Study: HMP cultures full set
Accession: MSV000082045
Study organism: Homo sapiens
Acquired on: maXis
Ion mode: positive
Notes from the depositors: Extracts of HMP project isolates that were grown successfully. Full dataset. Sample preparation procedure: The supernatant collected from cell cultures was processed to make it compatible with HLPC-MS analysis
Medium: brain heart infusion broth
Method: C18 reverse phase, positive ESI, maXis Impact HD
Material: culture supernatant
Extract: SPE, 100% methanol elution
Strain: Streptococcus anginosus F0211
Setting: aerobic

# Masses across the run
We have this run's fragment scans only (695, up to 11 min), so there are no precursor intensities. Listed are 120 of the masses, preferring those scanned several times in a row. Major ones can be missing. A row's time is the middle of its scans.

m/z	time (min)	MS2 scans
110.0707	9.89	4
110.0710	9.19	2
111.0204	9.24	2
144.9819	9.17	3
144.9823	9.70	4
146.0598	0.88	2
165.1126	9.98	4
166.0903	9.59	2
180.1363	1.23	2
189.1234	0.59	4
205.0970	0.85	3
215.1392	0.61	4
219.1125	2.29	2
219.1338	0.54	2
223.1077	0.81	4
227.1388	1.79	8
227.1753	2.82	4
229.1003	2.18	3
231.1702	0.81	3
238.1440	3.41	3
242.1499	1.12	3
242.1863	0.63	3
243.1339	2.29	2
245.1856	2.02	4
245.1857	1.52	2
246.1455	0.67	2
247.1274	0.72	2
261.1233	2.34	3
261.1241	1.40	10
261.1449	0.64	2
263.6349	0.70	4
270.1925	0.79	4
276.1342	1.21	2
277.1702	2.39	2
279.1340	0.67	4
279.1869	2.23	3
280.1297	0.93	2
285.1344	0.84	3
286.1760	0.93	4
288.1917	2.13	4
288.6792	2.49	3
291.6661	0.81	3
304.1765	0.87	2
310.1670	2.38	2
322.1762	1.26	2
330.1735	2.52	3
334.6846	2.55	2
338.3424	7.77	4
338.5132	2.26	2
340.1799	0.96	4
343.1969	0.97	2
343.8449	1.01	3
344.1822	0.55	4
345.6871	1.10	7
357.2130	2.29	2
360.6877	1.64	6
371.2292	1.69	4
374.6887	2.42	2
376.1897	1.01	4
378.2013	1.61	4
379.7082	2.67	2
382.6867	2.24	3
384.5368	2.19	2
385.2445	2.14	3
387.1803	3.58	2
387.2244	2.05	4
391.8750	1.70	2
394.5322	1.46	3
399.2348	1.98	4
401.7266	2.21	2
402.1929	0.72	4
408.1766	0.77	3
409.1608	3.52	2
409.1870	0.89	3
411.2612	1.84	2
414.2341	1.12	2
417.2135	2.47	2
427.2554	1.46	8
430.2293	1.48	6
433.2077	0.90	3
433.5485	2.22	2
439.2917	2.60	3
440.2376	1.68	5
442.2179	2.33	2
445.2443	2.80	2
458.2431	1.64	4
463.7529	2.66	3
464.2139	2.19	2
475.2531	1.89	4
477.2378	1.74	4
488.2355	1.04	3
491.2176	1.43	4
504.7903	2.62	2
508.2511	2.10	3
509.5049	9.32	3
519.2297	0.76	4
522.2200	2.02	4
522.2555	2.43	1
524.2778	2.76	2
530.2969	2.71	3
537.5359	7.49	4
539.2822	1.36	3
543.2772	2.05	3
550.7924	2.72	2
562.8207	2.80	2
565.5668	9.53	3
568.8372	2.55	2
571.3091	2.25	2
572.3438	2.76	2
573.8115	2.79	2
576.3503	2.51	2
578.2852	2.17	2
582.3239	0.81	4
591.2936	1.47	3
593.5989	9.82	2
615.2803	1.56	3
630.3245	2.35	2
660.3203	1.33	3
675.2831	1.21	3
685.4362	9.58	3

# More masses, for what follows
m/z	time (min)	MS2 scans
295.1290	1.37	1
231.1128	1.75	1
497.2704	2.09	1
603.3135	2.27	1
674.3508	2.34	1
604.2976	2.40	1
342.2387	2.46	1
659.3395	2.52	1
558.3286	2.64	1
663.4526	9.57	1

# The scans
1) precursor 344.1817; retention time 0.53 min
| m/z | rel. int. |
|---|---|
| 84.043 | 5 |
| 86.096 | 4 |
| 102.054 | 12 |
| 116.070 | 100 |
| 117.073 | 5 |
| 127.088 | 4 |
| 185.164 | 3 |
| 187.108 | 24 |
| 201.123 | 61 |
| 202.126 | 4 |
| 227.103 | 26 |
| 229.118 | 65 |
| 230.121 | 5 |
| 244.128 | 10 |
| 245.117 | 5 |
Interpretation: [M+H]+ of C15H25N3O6; a weak lead is Val-Glu-Pro, CC(C)C(N)C(=O)NC(CCC(=O)O)C(=O)N1CCCC1C(=O)O or something close to it.
Peaks:
- 244.128 C10H18N3O4+ (loss of C5H8O2)
- 229.118 C10H17N2O4+ (loss of C5H9NO2)
- 227.103 C10H15N2O4+ (loss of C5H11NO2)
- 201.123 C9H17N2O3+ (loss of C6H9NO3)
- 187.108 C8H15N2O3+ (loss of C7H11NO3)
- 116.070 C5H10NO2+
- 102.054 C4H8NO2+
- 86.096 C5H12N+
- 84.043 C4H6NO+

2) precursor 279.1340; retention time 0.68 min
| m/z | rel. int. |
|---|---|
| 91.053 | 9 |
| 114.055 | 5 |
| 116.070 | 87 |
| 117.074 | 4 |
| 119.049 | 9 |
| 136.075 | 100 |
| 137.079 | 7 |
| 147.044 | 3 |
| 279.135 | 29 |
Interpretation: Neutral formula C14H18N2O4 ([M+H]+); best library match tyrosyl-proline, SMILES NC(Cc1ccc(O)cc1)C(=O)N1CCCC1C(=O)O. Stereochemistry is not determined.
Peaks:
- 279.135 precursor
- 147.044 C9H7O2+ (loss of C5H12N2O2)
- 136.075 C8H10NO+ tyrosine immonium
- 119.049 C8H7O+ (loss of C6H12N2O3)
- 116.070 C5H10NO2+ (piece *N1CCCC1C(=O)O)
- 114.055 C5H8NO2+ (piece *N1CCCC1C(=O)O)
- 91.053 C7H7+ benzyl/tropylium

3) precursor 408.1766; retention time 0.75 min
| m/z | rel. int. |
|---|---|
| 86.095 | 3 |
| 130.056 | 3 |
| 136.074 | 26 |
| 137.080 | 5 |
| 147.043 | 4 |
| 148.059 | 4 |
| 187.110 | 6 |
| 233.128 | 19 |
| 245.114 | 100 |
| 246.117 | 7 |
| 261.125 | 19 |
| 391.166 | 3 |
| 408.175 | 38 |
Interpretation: [M+H]+ of C19H25N3O7; probably Tyr-Pro-Glu, NC(Cc1ccc(O)cc1)C(=O)N1CCCC1C(=O)NC(CCC(=O)O)C(=O)O or a near isomer. Likely class: Polypeptides.
Peaks:
- 408.175 precursor
- 261.125 C17H15N3+•
- 233.128 C13H17N2O2+ (loss of C6H9NO5)
- 187.110 C13H15O+
- 147.043 C9H7O2+
- 136.074 C8H10NO+

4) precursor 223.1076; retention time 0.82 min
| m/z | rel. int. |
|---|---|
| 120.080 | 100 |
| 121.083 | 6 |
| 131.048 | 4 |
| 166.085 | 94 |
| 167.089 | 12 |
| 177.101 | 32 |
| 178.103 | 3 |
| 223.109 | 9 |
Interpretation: Glycyl-L-phenylalanine, C11H14N2O3, [M+H]+, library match (level 2). SMILES NCC(=O)NC(Cc1ccccc1)C(=O)O.
Peaks:
- 223.109 precursor
- 177.101 C10H13N2O+ (loss of CH2O2)
- 166.085 C9H12NO2+ (piece *NC(Cc1ccccc1)C(=O)O)
- 131.048 C9H7O+ (loss of C2H8N2O2)
- 120.080 C8H10N+ phenylalanine immonium

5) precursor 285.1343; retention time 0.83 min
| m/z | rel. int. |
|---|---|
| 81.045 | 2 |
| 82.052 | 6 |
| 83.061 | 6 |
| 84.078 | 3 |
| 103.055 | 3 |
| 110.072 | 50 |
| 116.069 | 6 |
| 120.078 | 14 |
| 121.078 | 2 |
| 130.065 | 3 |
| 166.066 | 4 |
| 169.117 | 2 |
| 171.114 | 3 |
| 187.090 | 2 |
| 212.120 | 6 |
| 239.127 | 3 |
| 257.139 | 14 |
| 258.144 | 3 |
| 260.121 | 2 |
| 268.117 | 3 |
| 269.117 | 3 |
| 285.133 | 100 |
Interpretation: [M+H]+ of C15H16N4O2; a weak lead is CYCLO(-HIS-PHE), O=C1NC(Cc2cnc[nH]2)C(=O)NC1Cc1ccccc1 or something close to it. Likely class: Carboxylic acids and derivatives.
Peaks:
- 285.133 precursor
- 257.139 C14H17N4O+ (loss of CO)
- 239.127 C14H15N4+ (loss of CH2O2)
- 130.065 C9H8N+ (loss of C6H9N3O2)
- 110.072 C5H8N3+ (loss of C10H9NO2)
- 103.055 C8H7+ (loss of C7H10N4O2)
- 83.061 C4H7N2+
- 81.045 C4H5N2+

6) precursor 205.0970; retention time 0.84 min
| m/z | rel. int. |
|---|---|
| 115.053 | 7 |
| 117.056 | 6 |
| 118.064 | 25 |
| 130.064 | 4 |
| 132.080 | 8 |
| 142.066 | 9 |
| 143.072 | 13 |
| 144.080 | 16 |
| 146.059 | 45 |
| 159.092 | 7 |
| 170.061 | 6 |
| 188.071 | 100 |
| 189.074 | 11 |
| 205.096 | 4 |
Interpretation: Putatively Tryptophan (C11H12N2O2, [M+H]+): NC(Cc1c[nH]c2ccccc12)C(=O)O.
Peaks:
- 205.096 precursor
- 188.071 C11H10NO2+ (loss of NH3)
- 170.061 C11H8NO+ (loss of H2O + NH3)
- 159.092 C10H11N2+ tryptophan immonium
- 146.059 C9H8NO+ (loss of C2H5NO)
- 144.080 C10H10N+ (loss of CH3NO2)
- 143.072 C10H9N+•
- 142.066 C10H8N+ (loss of CH5NO2)
- 132.080 C9H10N+ (piece *Cc1c[nH]c2ccccc12)
- 130.064 C9H8N+ indolylmethyl (quinolinium)
- 118.064 C8H8N+ (piece *c1c[nH]c2ccccc12)
- 115.053 C9H7+ (loss of C2H6N2O2)

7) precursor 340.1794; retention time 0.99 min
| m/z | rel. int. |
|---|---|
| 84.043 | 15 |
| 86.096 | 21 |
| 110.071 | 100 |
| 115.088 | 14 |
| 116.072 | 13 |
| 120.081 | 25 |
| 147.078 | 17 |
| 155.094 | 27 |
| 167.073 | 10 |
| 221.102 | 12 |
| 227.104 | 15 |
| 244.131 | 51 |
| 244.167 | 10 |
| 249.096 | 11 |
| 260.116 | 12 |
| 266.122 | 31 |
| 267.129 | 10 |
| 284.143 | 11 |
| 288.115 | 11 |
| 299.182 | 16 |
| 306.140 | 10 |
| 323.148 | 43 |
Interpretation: [M+H]+ of C18H21N5O2; probably Alogliptin, Cn1c(=O)cc(N2CCCC(N)C2)n(Cc2ccccc2C#N)c1=O or a near isomer. This scan alone may not settle the call.
Candidates for C18H21N5O2 [M+H]+, with the chance of each:
- Alogliptin, Cn1c(=O)cc(N2CCCC(N)C2)n(Cc2ccccc2C#N)c1=O: 0.40
- none of these: 0.60
Peaks:
- 323.148 C18H19N4O2+ (loss of NH3)
- 260.116 C17H14N3+
- 244.131 C13H16N4O+•
- 221.102 C10H13N4O2+ (loss of C8H9N)
- 167.073 C12H9N+•
- 147.078 C8H9N3+•
- 120.081 C8H10N+
- 110.071 C5H8N3+
- 86.096 C5H12N+

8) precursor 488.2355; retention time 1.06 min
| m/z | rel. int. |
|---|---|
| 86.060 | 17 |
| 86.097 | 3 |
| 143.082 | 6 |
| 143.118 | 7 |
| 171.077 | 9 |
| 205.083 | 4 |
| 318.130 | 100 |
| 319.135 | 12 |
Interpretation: [M+H]+ of C20H33N5O9; a weak lead is CC(C)CC(NC(=O)CN)C(=O)N1CC(O)CC1C(=O)NCC(=O)NC(CCC(=O)O)C(=O)O or something close to it.
Candidates for C20H33N5O9 [M+H]+, with the chance of each:
- CC(C)CC(NC(=O)CN)C(=O)N1CC(O)CC1C(=O)NCC(=O)NC(CCC(=O)O)C(=O)O: 0.41
- CCC(C)C(NC(=O)CN)C(=O)N1CC(O)CC1C(=O)NCC(=O)NC(CCC(=O)O)C(=O)O (in silico): 0.04
- none of these: 0.55
Peaks:
- 171.077 C7H11N2O3+
- 143.118 C7H15N2O+
- 143.082 C6H11N2O2+
- 86.060 C4H8NO+

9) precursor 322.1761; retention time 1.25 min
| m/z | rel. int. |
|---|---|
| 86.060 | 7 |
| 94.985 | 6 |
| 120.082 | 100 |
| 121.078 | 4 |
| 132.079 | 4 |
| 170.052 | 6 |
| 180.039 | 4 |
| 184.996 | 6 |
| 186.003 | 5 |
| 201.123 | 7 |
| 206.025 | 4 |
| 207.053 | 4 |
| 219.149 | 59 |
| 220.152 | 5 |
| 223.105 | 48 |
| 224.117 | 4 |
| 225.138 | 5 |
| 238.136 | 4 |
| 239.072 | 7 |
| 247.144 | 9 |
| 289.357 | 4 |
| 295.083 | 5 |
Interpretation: [M+H]+ of C16H23N3O4; probably Val-Phe-Gly, CC(C)C(N)C(=O)NC(Cc1ccccc1)C(=O)NCC(=O)O or a near isomer. Likely class: Polypeptides.
Peaks:
- 247.144 C14H19N2O2+ (loss of C2H5NO2)
- 225.138 C15H17N2+
- 223.105 C11H15N2O3+ (loss of C5H9NO)
- 219.149 C13H19N2O+ (loss of C3H5NO3)
- 201.123 C9H17N2O3+ (loss of C7H7NO)
- 180.039 C7H6N3O3+ (loss of C9H18O)
- 120.082 C8H10N+
- 86.060 C4H8NO+

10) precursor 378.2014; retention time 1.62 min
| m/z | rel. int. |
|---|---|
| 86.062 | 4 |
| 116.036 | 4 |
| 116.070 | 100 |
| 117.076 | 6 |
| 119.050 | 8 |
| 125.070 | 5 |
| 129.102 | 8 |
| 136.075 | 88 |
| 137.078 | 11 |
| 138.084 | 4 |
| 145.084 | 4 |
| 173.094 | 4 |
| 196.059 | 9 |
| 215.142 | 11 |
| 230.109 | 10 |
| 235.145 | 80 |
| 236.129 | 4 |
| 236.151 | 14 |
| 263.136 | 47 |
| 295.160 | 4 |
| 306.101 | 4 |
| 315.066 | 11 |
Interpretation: [M+H]+ of C19H27N3O5; probably Tyr-Val-Pro, CC(C)C(NC(=O)C(N)Cc1ccc(O)cc1)C(=O)N1CCCC1C(=O)O or a near isomer.
Peaks:
- 235.145 C13H19N2O2+ (loss of C6H9NO3)
- 230.109 C18H14+•
- 215.142 C15H19O+ (loss of C4H9N3O4)
- 196.059 C9H10NO4+ (loss of C10H18N2O)
- 136.075 C8H10NO+
- 129.102 C6H13N2O+
- 125.070 C6H9N2O+
- 119.050 C8H7O+
- 116.070 C5H10NO2+

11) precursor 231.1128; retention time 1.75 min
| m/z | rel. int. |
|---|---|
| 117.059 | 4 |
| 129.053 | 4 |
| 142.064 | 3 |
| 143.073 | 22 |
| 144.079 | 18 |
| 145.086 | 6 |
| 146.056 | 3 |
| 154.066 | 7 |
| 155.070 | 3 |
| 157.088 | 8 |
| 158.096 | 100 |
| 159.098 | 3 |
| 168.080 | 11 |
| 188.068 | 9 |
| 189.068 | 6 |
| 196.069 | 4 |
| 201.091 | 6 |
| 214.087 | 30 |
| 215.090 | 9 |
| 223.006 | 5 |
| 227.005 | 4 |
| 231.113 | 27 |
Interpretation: Formula C13H14N2O2, ion [M+H]+. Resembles Tetrahydroharman-3-carboxylic acid (CC1NC(C(=O)O)Cc2c1[nH]c1ccccc21) but not peak for peak; possibly an isomer.
Peaks:
- 231.113 precursor
- 214.087 C13H12NO2+ (loss of NH3)
- 168.080 C12H10N+ (loss of CH5NO2)
- 158.096 C11H12N+ (loss of C2H3NO2)
- 144.079 C10H10N+ (loss of C3H5NO2)
- 143.073 C10H9N+•
- 142.064 C10H8N+ (loss of C3H7NO2)

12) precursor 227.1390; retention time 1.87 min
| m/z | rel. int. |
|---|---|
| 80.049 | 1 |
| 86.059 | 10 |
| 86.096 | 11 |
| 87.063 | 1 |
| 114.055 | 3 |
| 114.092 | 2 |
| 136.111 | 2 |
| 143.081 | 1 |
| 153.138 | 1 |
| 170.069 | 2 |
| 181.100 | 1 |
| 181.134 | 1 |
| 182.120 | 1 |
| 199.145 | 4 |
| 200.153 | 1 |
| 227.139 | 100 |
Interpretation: [M+H]+, C11H18N2O3, C(C)(C)CC1NC(=O)C2CC(O)CN2C1=O, cyclo(L-Leu-L-4-Hyp) [level 2] Regioisomers cannot be ruled out by MS2.
Peaks:
- 227.139 precursor
- 199.145 C10H19N2O2+ (loss of CO)
- 181.134 C10H17N2O+ (loss of CH2O2)
- 153.138 C9H17N2+ (loss of C2H2O3)
- 143.081 C6H11N2O2+ (loss of C5H8O)
- 136.111 C9H14N+ (loss of C2H5NO3)
- 114.092 C6H12NO+ (loss of C5H7NO2)
- 114.055 C5H8NO2+ (loss of C6H11NO)
- 86.096 C5H12N+ (loss of C6H7NO3)
- 86.059 C4H8NO+ (loss of C7H11NO2)

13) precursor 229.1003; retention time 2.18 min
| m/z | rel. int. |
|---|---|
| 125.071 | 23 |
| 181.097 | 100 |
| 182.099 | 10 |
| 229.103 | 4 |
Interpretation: [M+H]+ of C10H16N2O2S; a weak lead is cyclo(methionylpropyl), CSCCC1NC(=O)C2CCCN2C1=O or something close to it.
Peaks:
- 181.097 C9H13N2O2+ (loss of CH4S)
- 125.071 C6H9N2O+ (loss of C4H8OS)

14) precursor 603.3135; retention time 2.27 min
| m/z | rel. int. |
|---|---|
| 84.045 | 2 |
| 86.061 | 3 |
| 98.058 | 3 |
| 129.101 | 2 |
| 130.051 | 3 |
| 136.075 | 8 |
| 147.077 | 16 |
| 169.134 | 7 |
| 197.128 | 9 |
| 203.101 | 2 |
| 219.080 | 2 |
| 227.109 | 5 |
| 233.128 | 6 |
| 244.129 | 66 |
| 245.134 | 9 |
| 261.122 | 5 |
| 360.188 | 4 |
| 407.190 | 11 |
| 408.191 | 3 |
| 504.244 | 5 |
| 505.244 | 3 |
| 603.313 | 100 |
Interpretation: [M+H]+ of C29H42N6O8; probably CC(C)C(N)C(=O)N1CCCC1C(=O)NC(Cc1ccc(O)cc1)C(=O)N1CCCC1C(=O)NC(CCC(N)=O)C(=O)O or a near isomer.
Peaks:
- 603.313 precursor
- 505.244 C28H33N4O5+
- 504.244 C24H34N5O7+ (loss of C5H9NO)
- 261.122 C14H17N2O3+
- 244.129 C10H18N3O4+
- 233.128 C13H17N2O2+
- 197.128 C10H17N2O2+
- 147.077 C5H11N2O3+
- 136.075 C8H10NO+

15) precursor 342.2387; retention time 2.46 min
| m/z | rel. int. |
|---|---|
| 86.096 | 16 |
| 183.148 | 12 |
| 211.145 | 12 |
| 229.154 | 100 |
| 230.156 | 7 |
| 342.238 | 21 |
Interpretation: Level 2: diprotin A | C17H31N3O4 | [M+H]+ | C1CCC(C(=O)NC(C(=O)O)C(C)CC)N1C(=O)C(N)C(C)CC Regioisomers cannot be ruled out by MS2. Class: Organic acids and derivatives > Carboxylic acids and derivatives.
Peaks:
- 342.238 precursor
- 229.154 C11H21N2O3+ (loss of C6H11NO)
- 211.145 C11H19N2O2+ (loss of C6H13NO2)
- 183.148 C10H19N2O+ (loss of C7H13NO3)
- 86.096 C5H12N+

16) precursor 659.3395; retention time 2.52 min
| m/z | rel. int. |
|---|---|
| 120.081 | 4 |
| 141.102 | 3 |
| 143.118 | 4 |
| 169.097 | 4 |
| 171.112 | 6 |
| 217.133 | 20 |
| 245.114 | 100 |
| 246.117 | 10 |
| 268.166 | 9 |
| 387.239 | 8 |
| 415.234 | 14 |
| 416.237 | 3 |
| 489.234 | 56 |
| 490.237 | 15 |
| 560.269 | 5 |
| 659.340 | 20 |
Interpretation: [M+H]+ of C32H46N6O9; probably CC(NC(=O)C(N)C(C)C)C(=O)N1CCCC1C(=O)NC(Cc1ccccc1)C(=O)N1CCCC1C(=O)NC(CCC(=O)O)C(=O)O or a near isomer. Likely class: Carboxylic acids and derivatives.
Peaks:
- 659.340 precursor
- 560.269 C27H38N5O8+ (loss of C5H9NO)
- 217.133 C13H17N2O+
- 171.112 C8H15N2O2+
- 169.097 C8H13N2O2+
- 120.081 C8H10N+

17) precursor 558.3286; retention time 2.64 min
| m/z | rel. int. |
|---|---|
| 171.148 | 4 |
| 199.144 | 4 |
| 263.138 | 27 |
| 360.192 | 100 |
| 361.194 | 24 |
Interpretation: [M+H]+ of C29H43N5O6; probably CC(C)C(N)C(=O)NC(C(=O)N1CCCC1C(=O)N1CCCC1C(=O)NC(Cc1ccccc1)C(=O)O)C(C)C or a near isomer.
Peaks:
- 360.192 C19H26N3O4+ (loss of C10H18N2O2)
- 263.138 C14H19N2O3+
- 199.144 C10H19N2O2+
- 171.148 C9H19N2O+

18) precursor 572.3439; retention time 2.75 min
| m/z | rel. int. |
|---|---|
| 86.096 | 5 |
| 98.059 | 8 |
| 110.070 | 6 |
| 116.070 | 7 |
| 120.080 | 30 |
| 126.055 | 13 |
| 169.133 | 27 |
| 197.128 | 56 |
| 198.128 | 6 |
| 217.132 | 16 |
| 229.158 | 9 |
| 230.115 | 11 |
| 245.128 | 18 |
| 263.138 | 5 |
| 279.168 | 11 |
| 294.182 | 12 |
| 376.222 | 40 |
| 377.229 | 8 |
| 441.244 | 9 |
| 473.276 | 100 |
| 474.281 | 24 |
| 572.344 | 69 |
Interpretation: [M+H]+ of C30H45N5O6; a weak lead is CC(C)CC(NC(=O)C(Cc1ccccc1)NC(=O)C1CCCN1C(=O)C1CCCN1C(=O)C(N)C(C)C)C(=O)O or something close to it. Likely class: Polypeptides.
Peaks:
- 572.344 precursor
- 473.276 C25H37N4O5+ (loss of C5H9NO)
- 377.229 C22H33O5+ (loss of C8H13N5O)
- 376.222 C20H30N3O4+ (loss of C10H16N2O2)
- 263.138 C14H19N2O3+
- 245.128 C14H17N2O2+
- 229.158 C16H21O+
- 198.128 C14H16N+
- 197.128 C10H17N2O2+
- 169.133 C9H17N2O+
- 126.055 C6H8NO2+
- 120.080 C8H10N+
- 116.070 C5H10NO2+
- 110.070 C5H8N3+
- 98.059 C5H8NO+
- 86.096 C5H12N+

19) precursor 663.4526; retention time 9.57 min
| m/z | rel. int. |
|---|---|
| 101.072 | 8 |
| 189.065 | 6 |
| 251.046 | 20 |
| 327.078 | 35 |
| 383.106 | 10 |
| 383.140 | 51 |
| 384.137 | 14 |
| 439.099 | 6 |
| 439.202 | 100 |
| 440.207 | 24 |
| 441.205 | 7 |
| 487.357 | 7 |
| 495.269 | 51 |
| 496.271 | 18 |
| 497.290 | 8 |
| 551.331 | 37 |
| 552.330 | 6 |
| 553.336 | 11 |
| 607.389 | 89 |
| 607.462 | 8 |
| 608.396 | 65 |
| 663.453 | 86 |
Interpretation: [M+H]+ of C42H63O4P. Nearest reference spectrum Tris(2,4-di-tert-butylphenyl)phosphate, CC(C)(C)c1ccc(OP(=O)(Oc2ccc(C(C)(C)C)cc2C(C)(C)C)Oc2ccc(C(C)(C)C)cc2C(C)(C)C)c(C(C)(C)C)c1; the fit is partial, so an isomer is as likely.
Peaks:
- 663.453 precursor
- 608.396 C38H57O4P+•
- 607.389 C38H56O4P+ (loss of C4H8)
- 551.331 C34H48O4P+ (loss of C8H16)
- 439.202 C26H32O4P+
- 383.140 C22H24O4P+

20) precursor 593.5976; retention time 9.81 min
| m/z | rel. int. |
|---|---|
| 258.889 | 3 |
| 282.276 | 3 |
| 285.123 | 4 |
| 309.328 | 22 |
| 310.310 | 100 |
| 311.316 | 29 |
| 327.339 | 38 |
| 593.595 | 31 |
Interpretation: [M+H]+ of C38H76N2O2; probably CCCCCCCCCCCCCCCCCC(=O)NCCNC(=O)CCCCCCCCCCCCCCCCC or a near isomer. Likely class: Fatty Acyls.
Peaks:
- 593.595 precursor
- 327.339 C20H43N2O+
- 310.310 C20H40NO+
- 309.328 C20H41N2+

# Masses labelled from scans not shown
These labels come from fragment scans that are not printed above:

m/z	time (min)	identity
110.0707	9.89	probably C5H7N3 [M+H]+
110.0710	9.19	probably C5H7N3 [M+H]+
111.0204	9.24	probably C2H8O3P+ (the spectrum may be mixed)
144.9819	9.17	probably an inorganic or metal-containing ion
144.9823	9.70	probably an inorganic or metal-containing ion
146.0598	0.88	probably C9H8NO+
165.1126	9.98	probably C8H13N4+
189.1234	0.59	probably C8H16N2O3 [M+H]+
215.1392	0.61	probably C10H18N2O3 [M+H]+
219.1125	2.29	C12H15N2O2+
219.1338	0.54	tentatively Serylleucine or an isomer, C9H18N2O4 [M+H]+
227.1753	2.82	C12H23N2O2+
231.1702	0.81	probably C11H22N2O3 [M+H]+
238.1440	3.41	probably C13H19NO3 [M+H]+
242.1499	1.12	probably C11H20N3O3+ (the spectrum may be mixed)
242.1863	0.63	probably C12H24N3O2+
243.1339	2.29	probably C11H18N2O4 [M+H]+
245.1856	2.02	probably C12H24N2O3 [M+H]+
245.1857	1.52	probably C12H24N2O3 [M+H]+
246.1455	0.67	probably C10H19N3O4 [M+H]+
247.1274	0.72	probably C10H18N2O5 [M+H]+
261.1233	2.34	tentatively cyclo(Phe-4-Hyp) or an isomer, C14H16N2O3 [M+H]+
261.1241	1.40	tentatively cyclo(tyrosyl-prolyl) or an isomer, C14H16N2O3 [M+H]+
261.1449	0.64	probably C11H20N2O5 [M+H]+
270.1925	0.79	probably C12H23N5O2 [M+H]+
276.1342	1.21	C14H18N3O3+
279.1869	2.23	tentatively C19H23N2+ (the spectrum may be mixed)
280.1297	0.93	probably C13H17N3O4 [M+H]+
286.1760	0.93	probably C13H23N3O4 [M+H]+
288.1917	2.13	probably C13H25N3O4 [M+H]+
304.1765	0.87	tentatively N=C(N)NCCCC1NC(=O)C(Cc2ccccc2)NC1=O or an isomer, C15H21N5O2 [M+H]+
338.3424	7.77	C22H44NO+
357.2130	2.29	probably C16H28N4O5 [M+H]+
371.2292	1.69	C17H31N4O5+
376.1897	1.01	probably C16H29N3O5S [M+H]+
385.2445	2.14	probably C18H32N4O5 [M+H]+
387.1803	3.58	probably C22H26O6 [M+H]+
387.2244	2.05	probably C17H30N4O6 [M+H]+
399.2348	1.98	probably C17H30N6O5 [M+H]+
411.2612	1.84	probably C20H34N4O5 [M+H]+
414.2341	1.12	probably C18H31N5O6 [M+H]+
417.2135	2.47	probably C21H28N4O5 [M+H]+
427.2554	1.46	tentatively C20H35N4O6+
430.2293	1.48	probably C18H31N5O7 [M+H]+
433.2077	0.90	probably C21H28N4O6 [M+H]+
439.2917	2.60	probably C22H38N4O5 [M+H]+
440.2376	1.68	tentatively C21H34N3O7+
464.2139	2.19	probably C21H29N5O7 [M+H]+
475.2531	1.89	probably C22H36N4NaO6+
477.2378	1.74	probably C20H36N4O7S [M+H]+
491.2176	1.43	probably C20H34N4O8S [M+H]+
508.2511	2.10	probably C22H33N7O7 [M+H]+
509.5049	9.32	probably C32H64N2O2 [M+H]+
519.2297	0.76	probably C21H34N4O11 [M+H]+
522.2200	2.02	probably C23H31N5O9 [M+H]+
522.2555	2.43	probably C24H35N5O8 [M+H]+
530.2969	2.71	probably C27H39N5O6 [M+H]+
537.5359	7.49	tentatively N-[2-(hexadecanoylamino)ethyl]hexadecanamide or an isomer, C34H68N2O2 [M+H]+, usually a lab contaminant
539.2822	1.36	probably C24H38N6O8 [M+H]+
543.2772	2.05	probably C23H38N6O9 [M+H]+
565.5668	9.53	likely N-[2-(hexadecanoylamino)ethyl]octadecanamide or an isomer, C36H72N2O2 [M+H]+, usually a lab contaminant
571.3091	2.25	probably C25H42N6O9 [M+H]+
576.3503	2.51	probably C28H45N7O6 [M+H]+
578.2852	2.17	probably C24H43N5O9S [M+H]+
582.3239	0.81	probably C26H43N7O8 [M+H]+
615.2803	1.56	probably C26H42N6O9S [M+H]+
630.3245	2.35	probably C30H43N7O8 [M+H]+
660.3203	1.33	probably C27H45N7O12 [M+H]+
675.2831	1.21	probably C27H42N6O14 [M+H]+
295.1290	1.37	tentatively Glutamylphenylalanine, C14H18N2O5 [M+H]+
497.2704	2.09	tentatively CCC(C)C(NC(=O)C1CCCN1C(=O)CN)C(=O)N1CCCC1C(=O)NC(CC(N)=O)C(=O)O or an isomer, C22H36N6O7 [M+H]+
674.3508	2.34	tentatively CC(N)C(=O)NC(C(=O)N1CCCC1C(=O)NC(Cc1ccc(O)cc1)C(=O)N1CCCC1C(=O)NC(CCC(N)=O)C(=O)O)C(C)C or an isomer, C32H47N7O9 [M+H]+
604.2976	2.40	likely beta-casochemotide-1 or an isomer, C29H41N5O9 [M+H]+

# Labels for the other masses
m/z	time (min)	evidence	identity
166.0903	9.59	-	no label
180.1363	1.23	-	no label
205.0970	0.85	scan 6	putatively Tryptophan, C11H12N2O2 [M+H]+
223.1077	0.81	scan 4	putatively Glycyl-L-phenylalanine, C11H14N2O3 [M+H]+
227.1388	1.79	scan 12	putatively cyclo(L-Leu-L-4-Hyp) or an isomer, C11H18N2O3 [M+H]+
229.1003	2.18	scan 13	tentatively cyclo(methionylpropyl) or an isomer, C10H16N2O2S [M+H]+
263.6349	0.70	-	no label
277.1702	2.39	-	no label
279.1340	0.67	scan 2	putatively tyrosyl-proline, C14H18N2O4 [M+H]+
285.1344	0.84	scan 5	tentatively CYCLO(-HIS-PHE) or an isomer, C15H16N4O2 [M+H]+
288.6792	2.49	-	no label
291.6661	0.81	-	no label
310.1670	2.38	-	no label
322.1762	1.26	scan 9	likely Val-Phe-Gly or an isomer, C16H23N3O4 [M+H]+
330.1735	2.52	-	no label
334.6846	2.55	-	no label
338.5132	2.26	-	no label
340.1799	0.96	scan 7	likely Alogliptin or an isomer, C18H21N5O2 [M+H]+
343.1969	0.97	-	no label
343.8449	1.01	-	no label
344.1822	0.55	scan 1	tentatively Val-Glu-Pro or an isomer, C15H25N3O6 [M+H]+
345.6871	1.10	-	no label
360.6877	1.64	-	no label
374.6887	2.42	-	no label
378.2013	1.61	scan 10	likely Tyr-Val-Pro or an isomer, C19H27N3O5 [M+H]+
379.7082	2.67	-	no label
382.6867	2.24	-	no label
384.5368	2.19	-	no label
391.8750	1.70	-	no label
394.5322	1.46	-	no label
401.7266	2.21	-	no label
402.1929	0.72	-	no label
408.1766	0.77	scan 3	likely Tyr-Pro-Glu or an isomer, C19H25N3O7 [M+H]+
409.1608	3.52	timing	probably [M+Na]+ of the molecule that gives 387.1803 (C22H26O6)
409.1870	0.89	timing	probably [2M+H]+ of the molecule that gives 205.0970 (putatively Tryptophan)
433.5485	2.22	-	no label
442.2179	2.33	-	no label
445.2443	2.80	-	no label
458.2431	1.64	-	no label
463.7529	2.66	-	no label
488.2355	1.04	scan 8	tentatively CC(C)CC(NC(=O)CN)C(=O)N1CC(O)CC1C(=O)NCC(=O)NC(CCC(=O)O)C(=O)O or an isomer, C20H33N5O9 [M+H]+
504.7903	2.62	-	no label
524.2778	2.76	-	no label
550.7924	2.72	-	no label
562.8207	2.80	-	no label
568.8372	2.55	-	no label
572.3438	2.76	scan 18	tentatively CC(C)CC(NC(=O)C(Cc1ccccc1)NC(=O)C1CCCN1C(=O)C1CCCN1C(=O)C(N)C(C)C)C(=O)O or an isomer, C30H45N5O6 [M+H]+
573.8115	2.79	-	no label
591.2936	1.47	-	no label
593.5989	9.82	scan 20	likely CCCCCCCCCCCCCCCCCC(=O)NCCNC(=O)CCCCCCCCCCCCCCCCC or an isomer, C38H76N2O2 [M+H]+, usually a lab contaminant
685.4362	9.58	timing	probably [M+Na]+ of the molecule that gives 663.4526 (tentatively Tris(2,4-di-tert-butylphenyl)phosphate or an isomer), usually a lab contaminant
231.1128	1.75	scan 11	tentatively Tetrahydroharman-3-carboxylic acid or an isomer, C13H14N2O2 [M+H]+
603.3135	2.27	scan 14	likely CC(C)C(N)C(=O)N1CCCC1C(=O)NC(Cc1ccc(O)cc1)C(=O)N1CCCC1C(=O)NC(CCC(N)=O)C(=O)O or an isomer, C29H42N6O8 [M+H]+
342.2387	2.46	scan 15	putatively diprotin A or an isomer, C17H31N3O4 [M+H]+
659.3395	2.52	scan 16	likely CC(NC(=O)C(N)C(C)C)C(=O)N1CCCC1C(=O)NC(Cc1ccccc1)C(=O)N1CCCC1C(=O)NC(CCC(=O)O)C(=O)O or an isomer, C32H46N6O9 [M+H]+
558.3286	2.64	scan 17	likely CC(C)C(N)C(=O)NC(C(=O)N1CCCC1C(=O)N1CCCC1C(=O)NC(Cc1ccccc1)C(=O)O)C(C)C or an isomer, C29H43N5O6 [M+H]+
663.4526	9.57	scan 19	tentatively Tris(2,4-di-tert-butylphenyl)phosphate or an isomer, C42H63O4P [M+H]+, usually a lab contaminant

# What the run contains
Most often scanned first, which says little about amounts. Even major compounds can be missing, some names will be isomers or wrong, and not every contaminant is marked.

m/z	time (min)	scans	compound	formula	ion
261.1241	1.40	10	tentatively cyclo(tyrosyl-prolyl) or an isomer	C14H16N2O3	[M+H]+
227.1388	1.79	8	putatively cyclo(L-Leu-L-4-Hyp) or an isomer	C11H18N2O3	[M+H]+
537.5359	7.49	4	tentatively N-[2-(hexadecanoylamino)ethyl]hexadecanamide or an isomer, usually a lab contaminant	C34H68N2O2	[M+H]+
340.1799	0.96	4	likely Alogliptin or an isomer	C18H21N5O2	[M+H]+
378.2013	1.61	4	likely Tyr-Val-Pro or an isomer	C19H27N3O5	[M+H]+
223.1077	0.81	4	putatively Glycyl-L-phenylalanine	C11H14N2O3	[M+H]+
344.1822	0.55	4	tentatively Val-Glu-Pro or an isomer	C15H25N3O6	[M+H]+
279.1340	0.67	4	putatively tyrosyl-proline	C14H18N2O4	[M+H]+
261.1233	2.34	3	tentatively cyclo(Phe-4-Hyp) or an isomer	C14H16N2O3	[M+H]+
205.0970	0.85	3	putatively Tryptophan	C11H12N2O2	[M+H]+
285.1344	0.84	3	tentatively CYCLO(-HIS-PHE) or an isomer	C15H16N4O2	[M+H]+
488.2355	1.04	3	tentatively CC(C)CC(NC(=O)CN)C(=O)N1CC(O)CC1C(=O)NCC(=O)NC(CCC(=O)O)C(=O)O or an isomer	C20H33N5O9	[M+H]+
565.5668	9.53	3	likely N-[2-(hexadecanoylamino)ethyl]octadecanamide or an isomer, usually a lab contaminant	C36H72N2O2	[M+H]+
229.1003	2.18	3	tentatively cyclo(methionylpropyl) or an isomer	C10H16N2O2S	[M+H]+
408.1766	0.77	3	likely Tyr-Pro-Glu or an isomer	C19H25N3O7	[M+H]+
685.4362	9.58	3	tentatively Tris(2,4-di-tert-butylphenyl)phosphate or an isomer, usually a lab contaminant	C42H63O4P	probably [M+Na]+
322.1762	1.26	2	likely Val-Phe-Gly or an isomer	C16H23N3O4	[M+H]+
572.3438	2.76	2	tentatively CC(C)CC(NC(=O)C(Cc1ccccc1)NC(=O)C1CCCN1C(=O)C1CCCN1C(=O)C(N)C(C)C)C(=O)O or an isomer	C30H45N5O6	[M+H]+
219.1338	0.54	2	tentatively Serylleucine or an isomer	C9H18N2O4	[M+H]+
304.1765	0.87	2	tentatively N=C(N)NCCCC1NC(=O)C(Cc2ccccc2)NC1=O or an isomer	C15H21N5O2	[M+H]+
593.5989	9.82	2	likely CCCCCCCCCCCCCCCCCC(=O)NCCNC(=O)CCCCCCCCCCCCCCCCC or an isomer, usually a lab contaminant	C38H76N2O2	[M+H]+
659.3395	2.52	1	likely CC(NC(=O)C(N)C(C)C)C(=O)N1CCCC1C(=O)NC(Cc1ccccc1)C(=O)N1CCCC1C(=O)NC(CCC(=O)O)C(=O)O or an isomer	C32H46N6O9	[M+H]+
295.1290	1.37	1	tentatively Glutamylphenylalanine	C14H18N2O5	[M+H]+
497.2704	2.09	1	tentatively CCC(C)C(NC(=O)C1CCCN1C(=O)CN)C(=O)N1CCCC1C(=O)NC(CC(N)=O)C(=O)O or an isomer	C22H36N6O7	[M+H]+
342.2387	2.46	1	putatively diprotin A or an isomer	C17H31N3O4	[M+H]+
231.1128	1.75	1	tentatively Tetrahydroharman-3-carboxylic acid or an isomer	C13H14N2O2	[M+H]+
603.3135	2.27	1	likely CC(C)C(N)C(=O)N1CCCC1C(=O)NC(Cc1ccc(O)cc1)C(=O)N1CCCC1C(=O)NC(CCC(N)=O)C(=O)O or an isomer	C29H42N6O8	[M+H]+
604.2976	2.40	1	likely beta-casochemotide-1 or an isomer	C29H41N5O9	[M+H]+
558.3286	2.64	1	likely CC(C)C(N)C(=O)NC(C(=O)N1CCCC1C(=O)N1CCCC1C(=O)NC(Cc1ccccc1)C(=O)O)C(C)C or an isomer	C29H43N5O6	[M+H]+
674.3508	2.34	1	tentatively CC(N)C(=O)NC(C(=O)N1CCCC1C(=O)NC(Cc1ccc(O)cc1)C(=O)N1CCCC1C(=O)NC(CCC(N)=O)C(=O)O)C(C)C or an isomer	C32H47N7O9	[M+H]+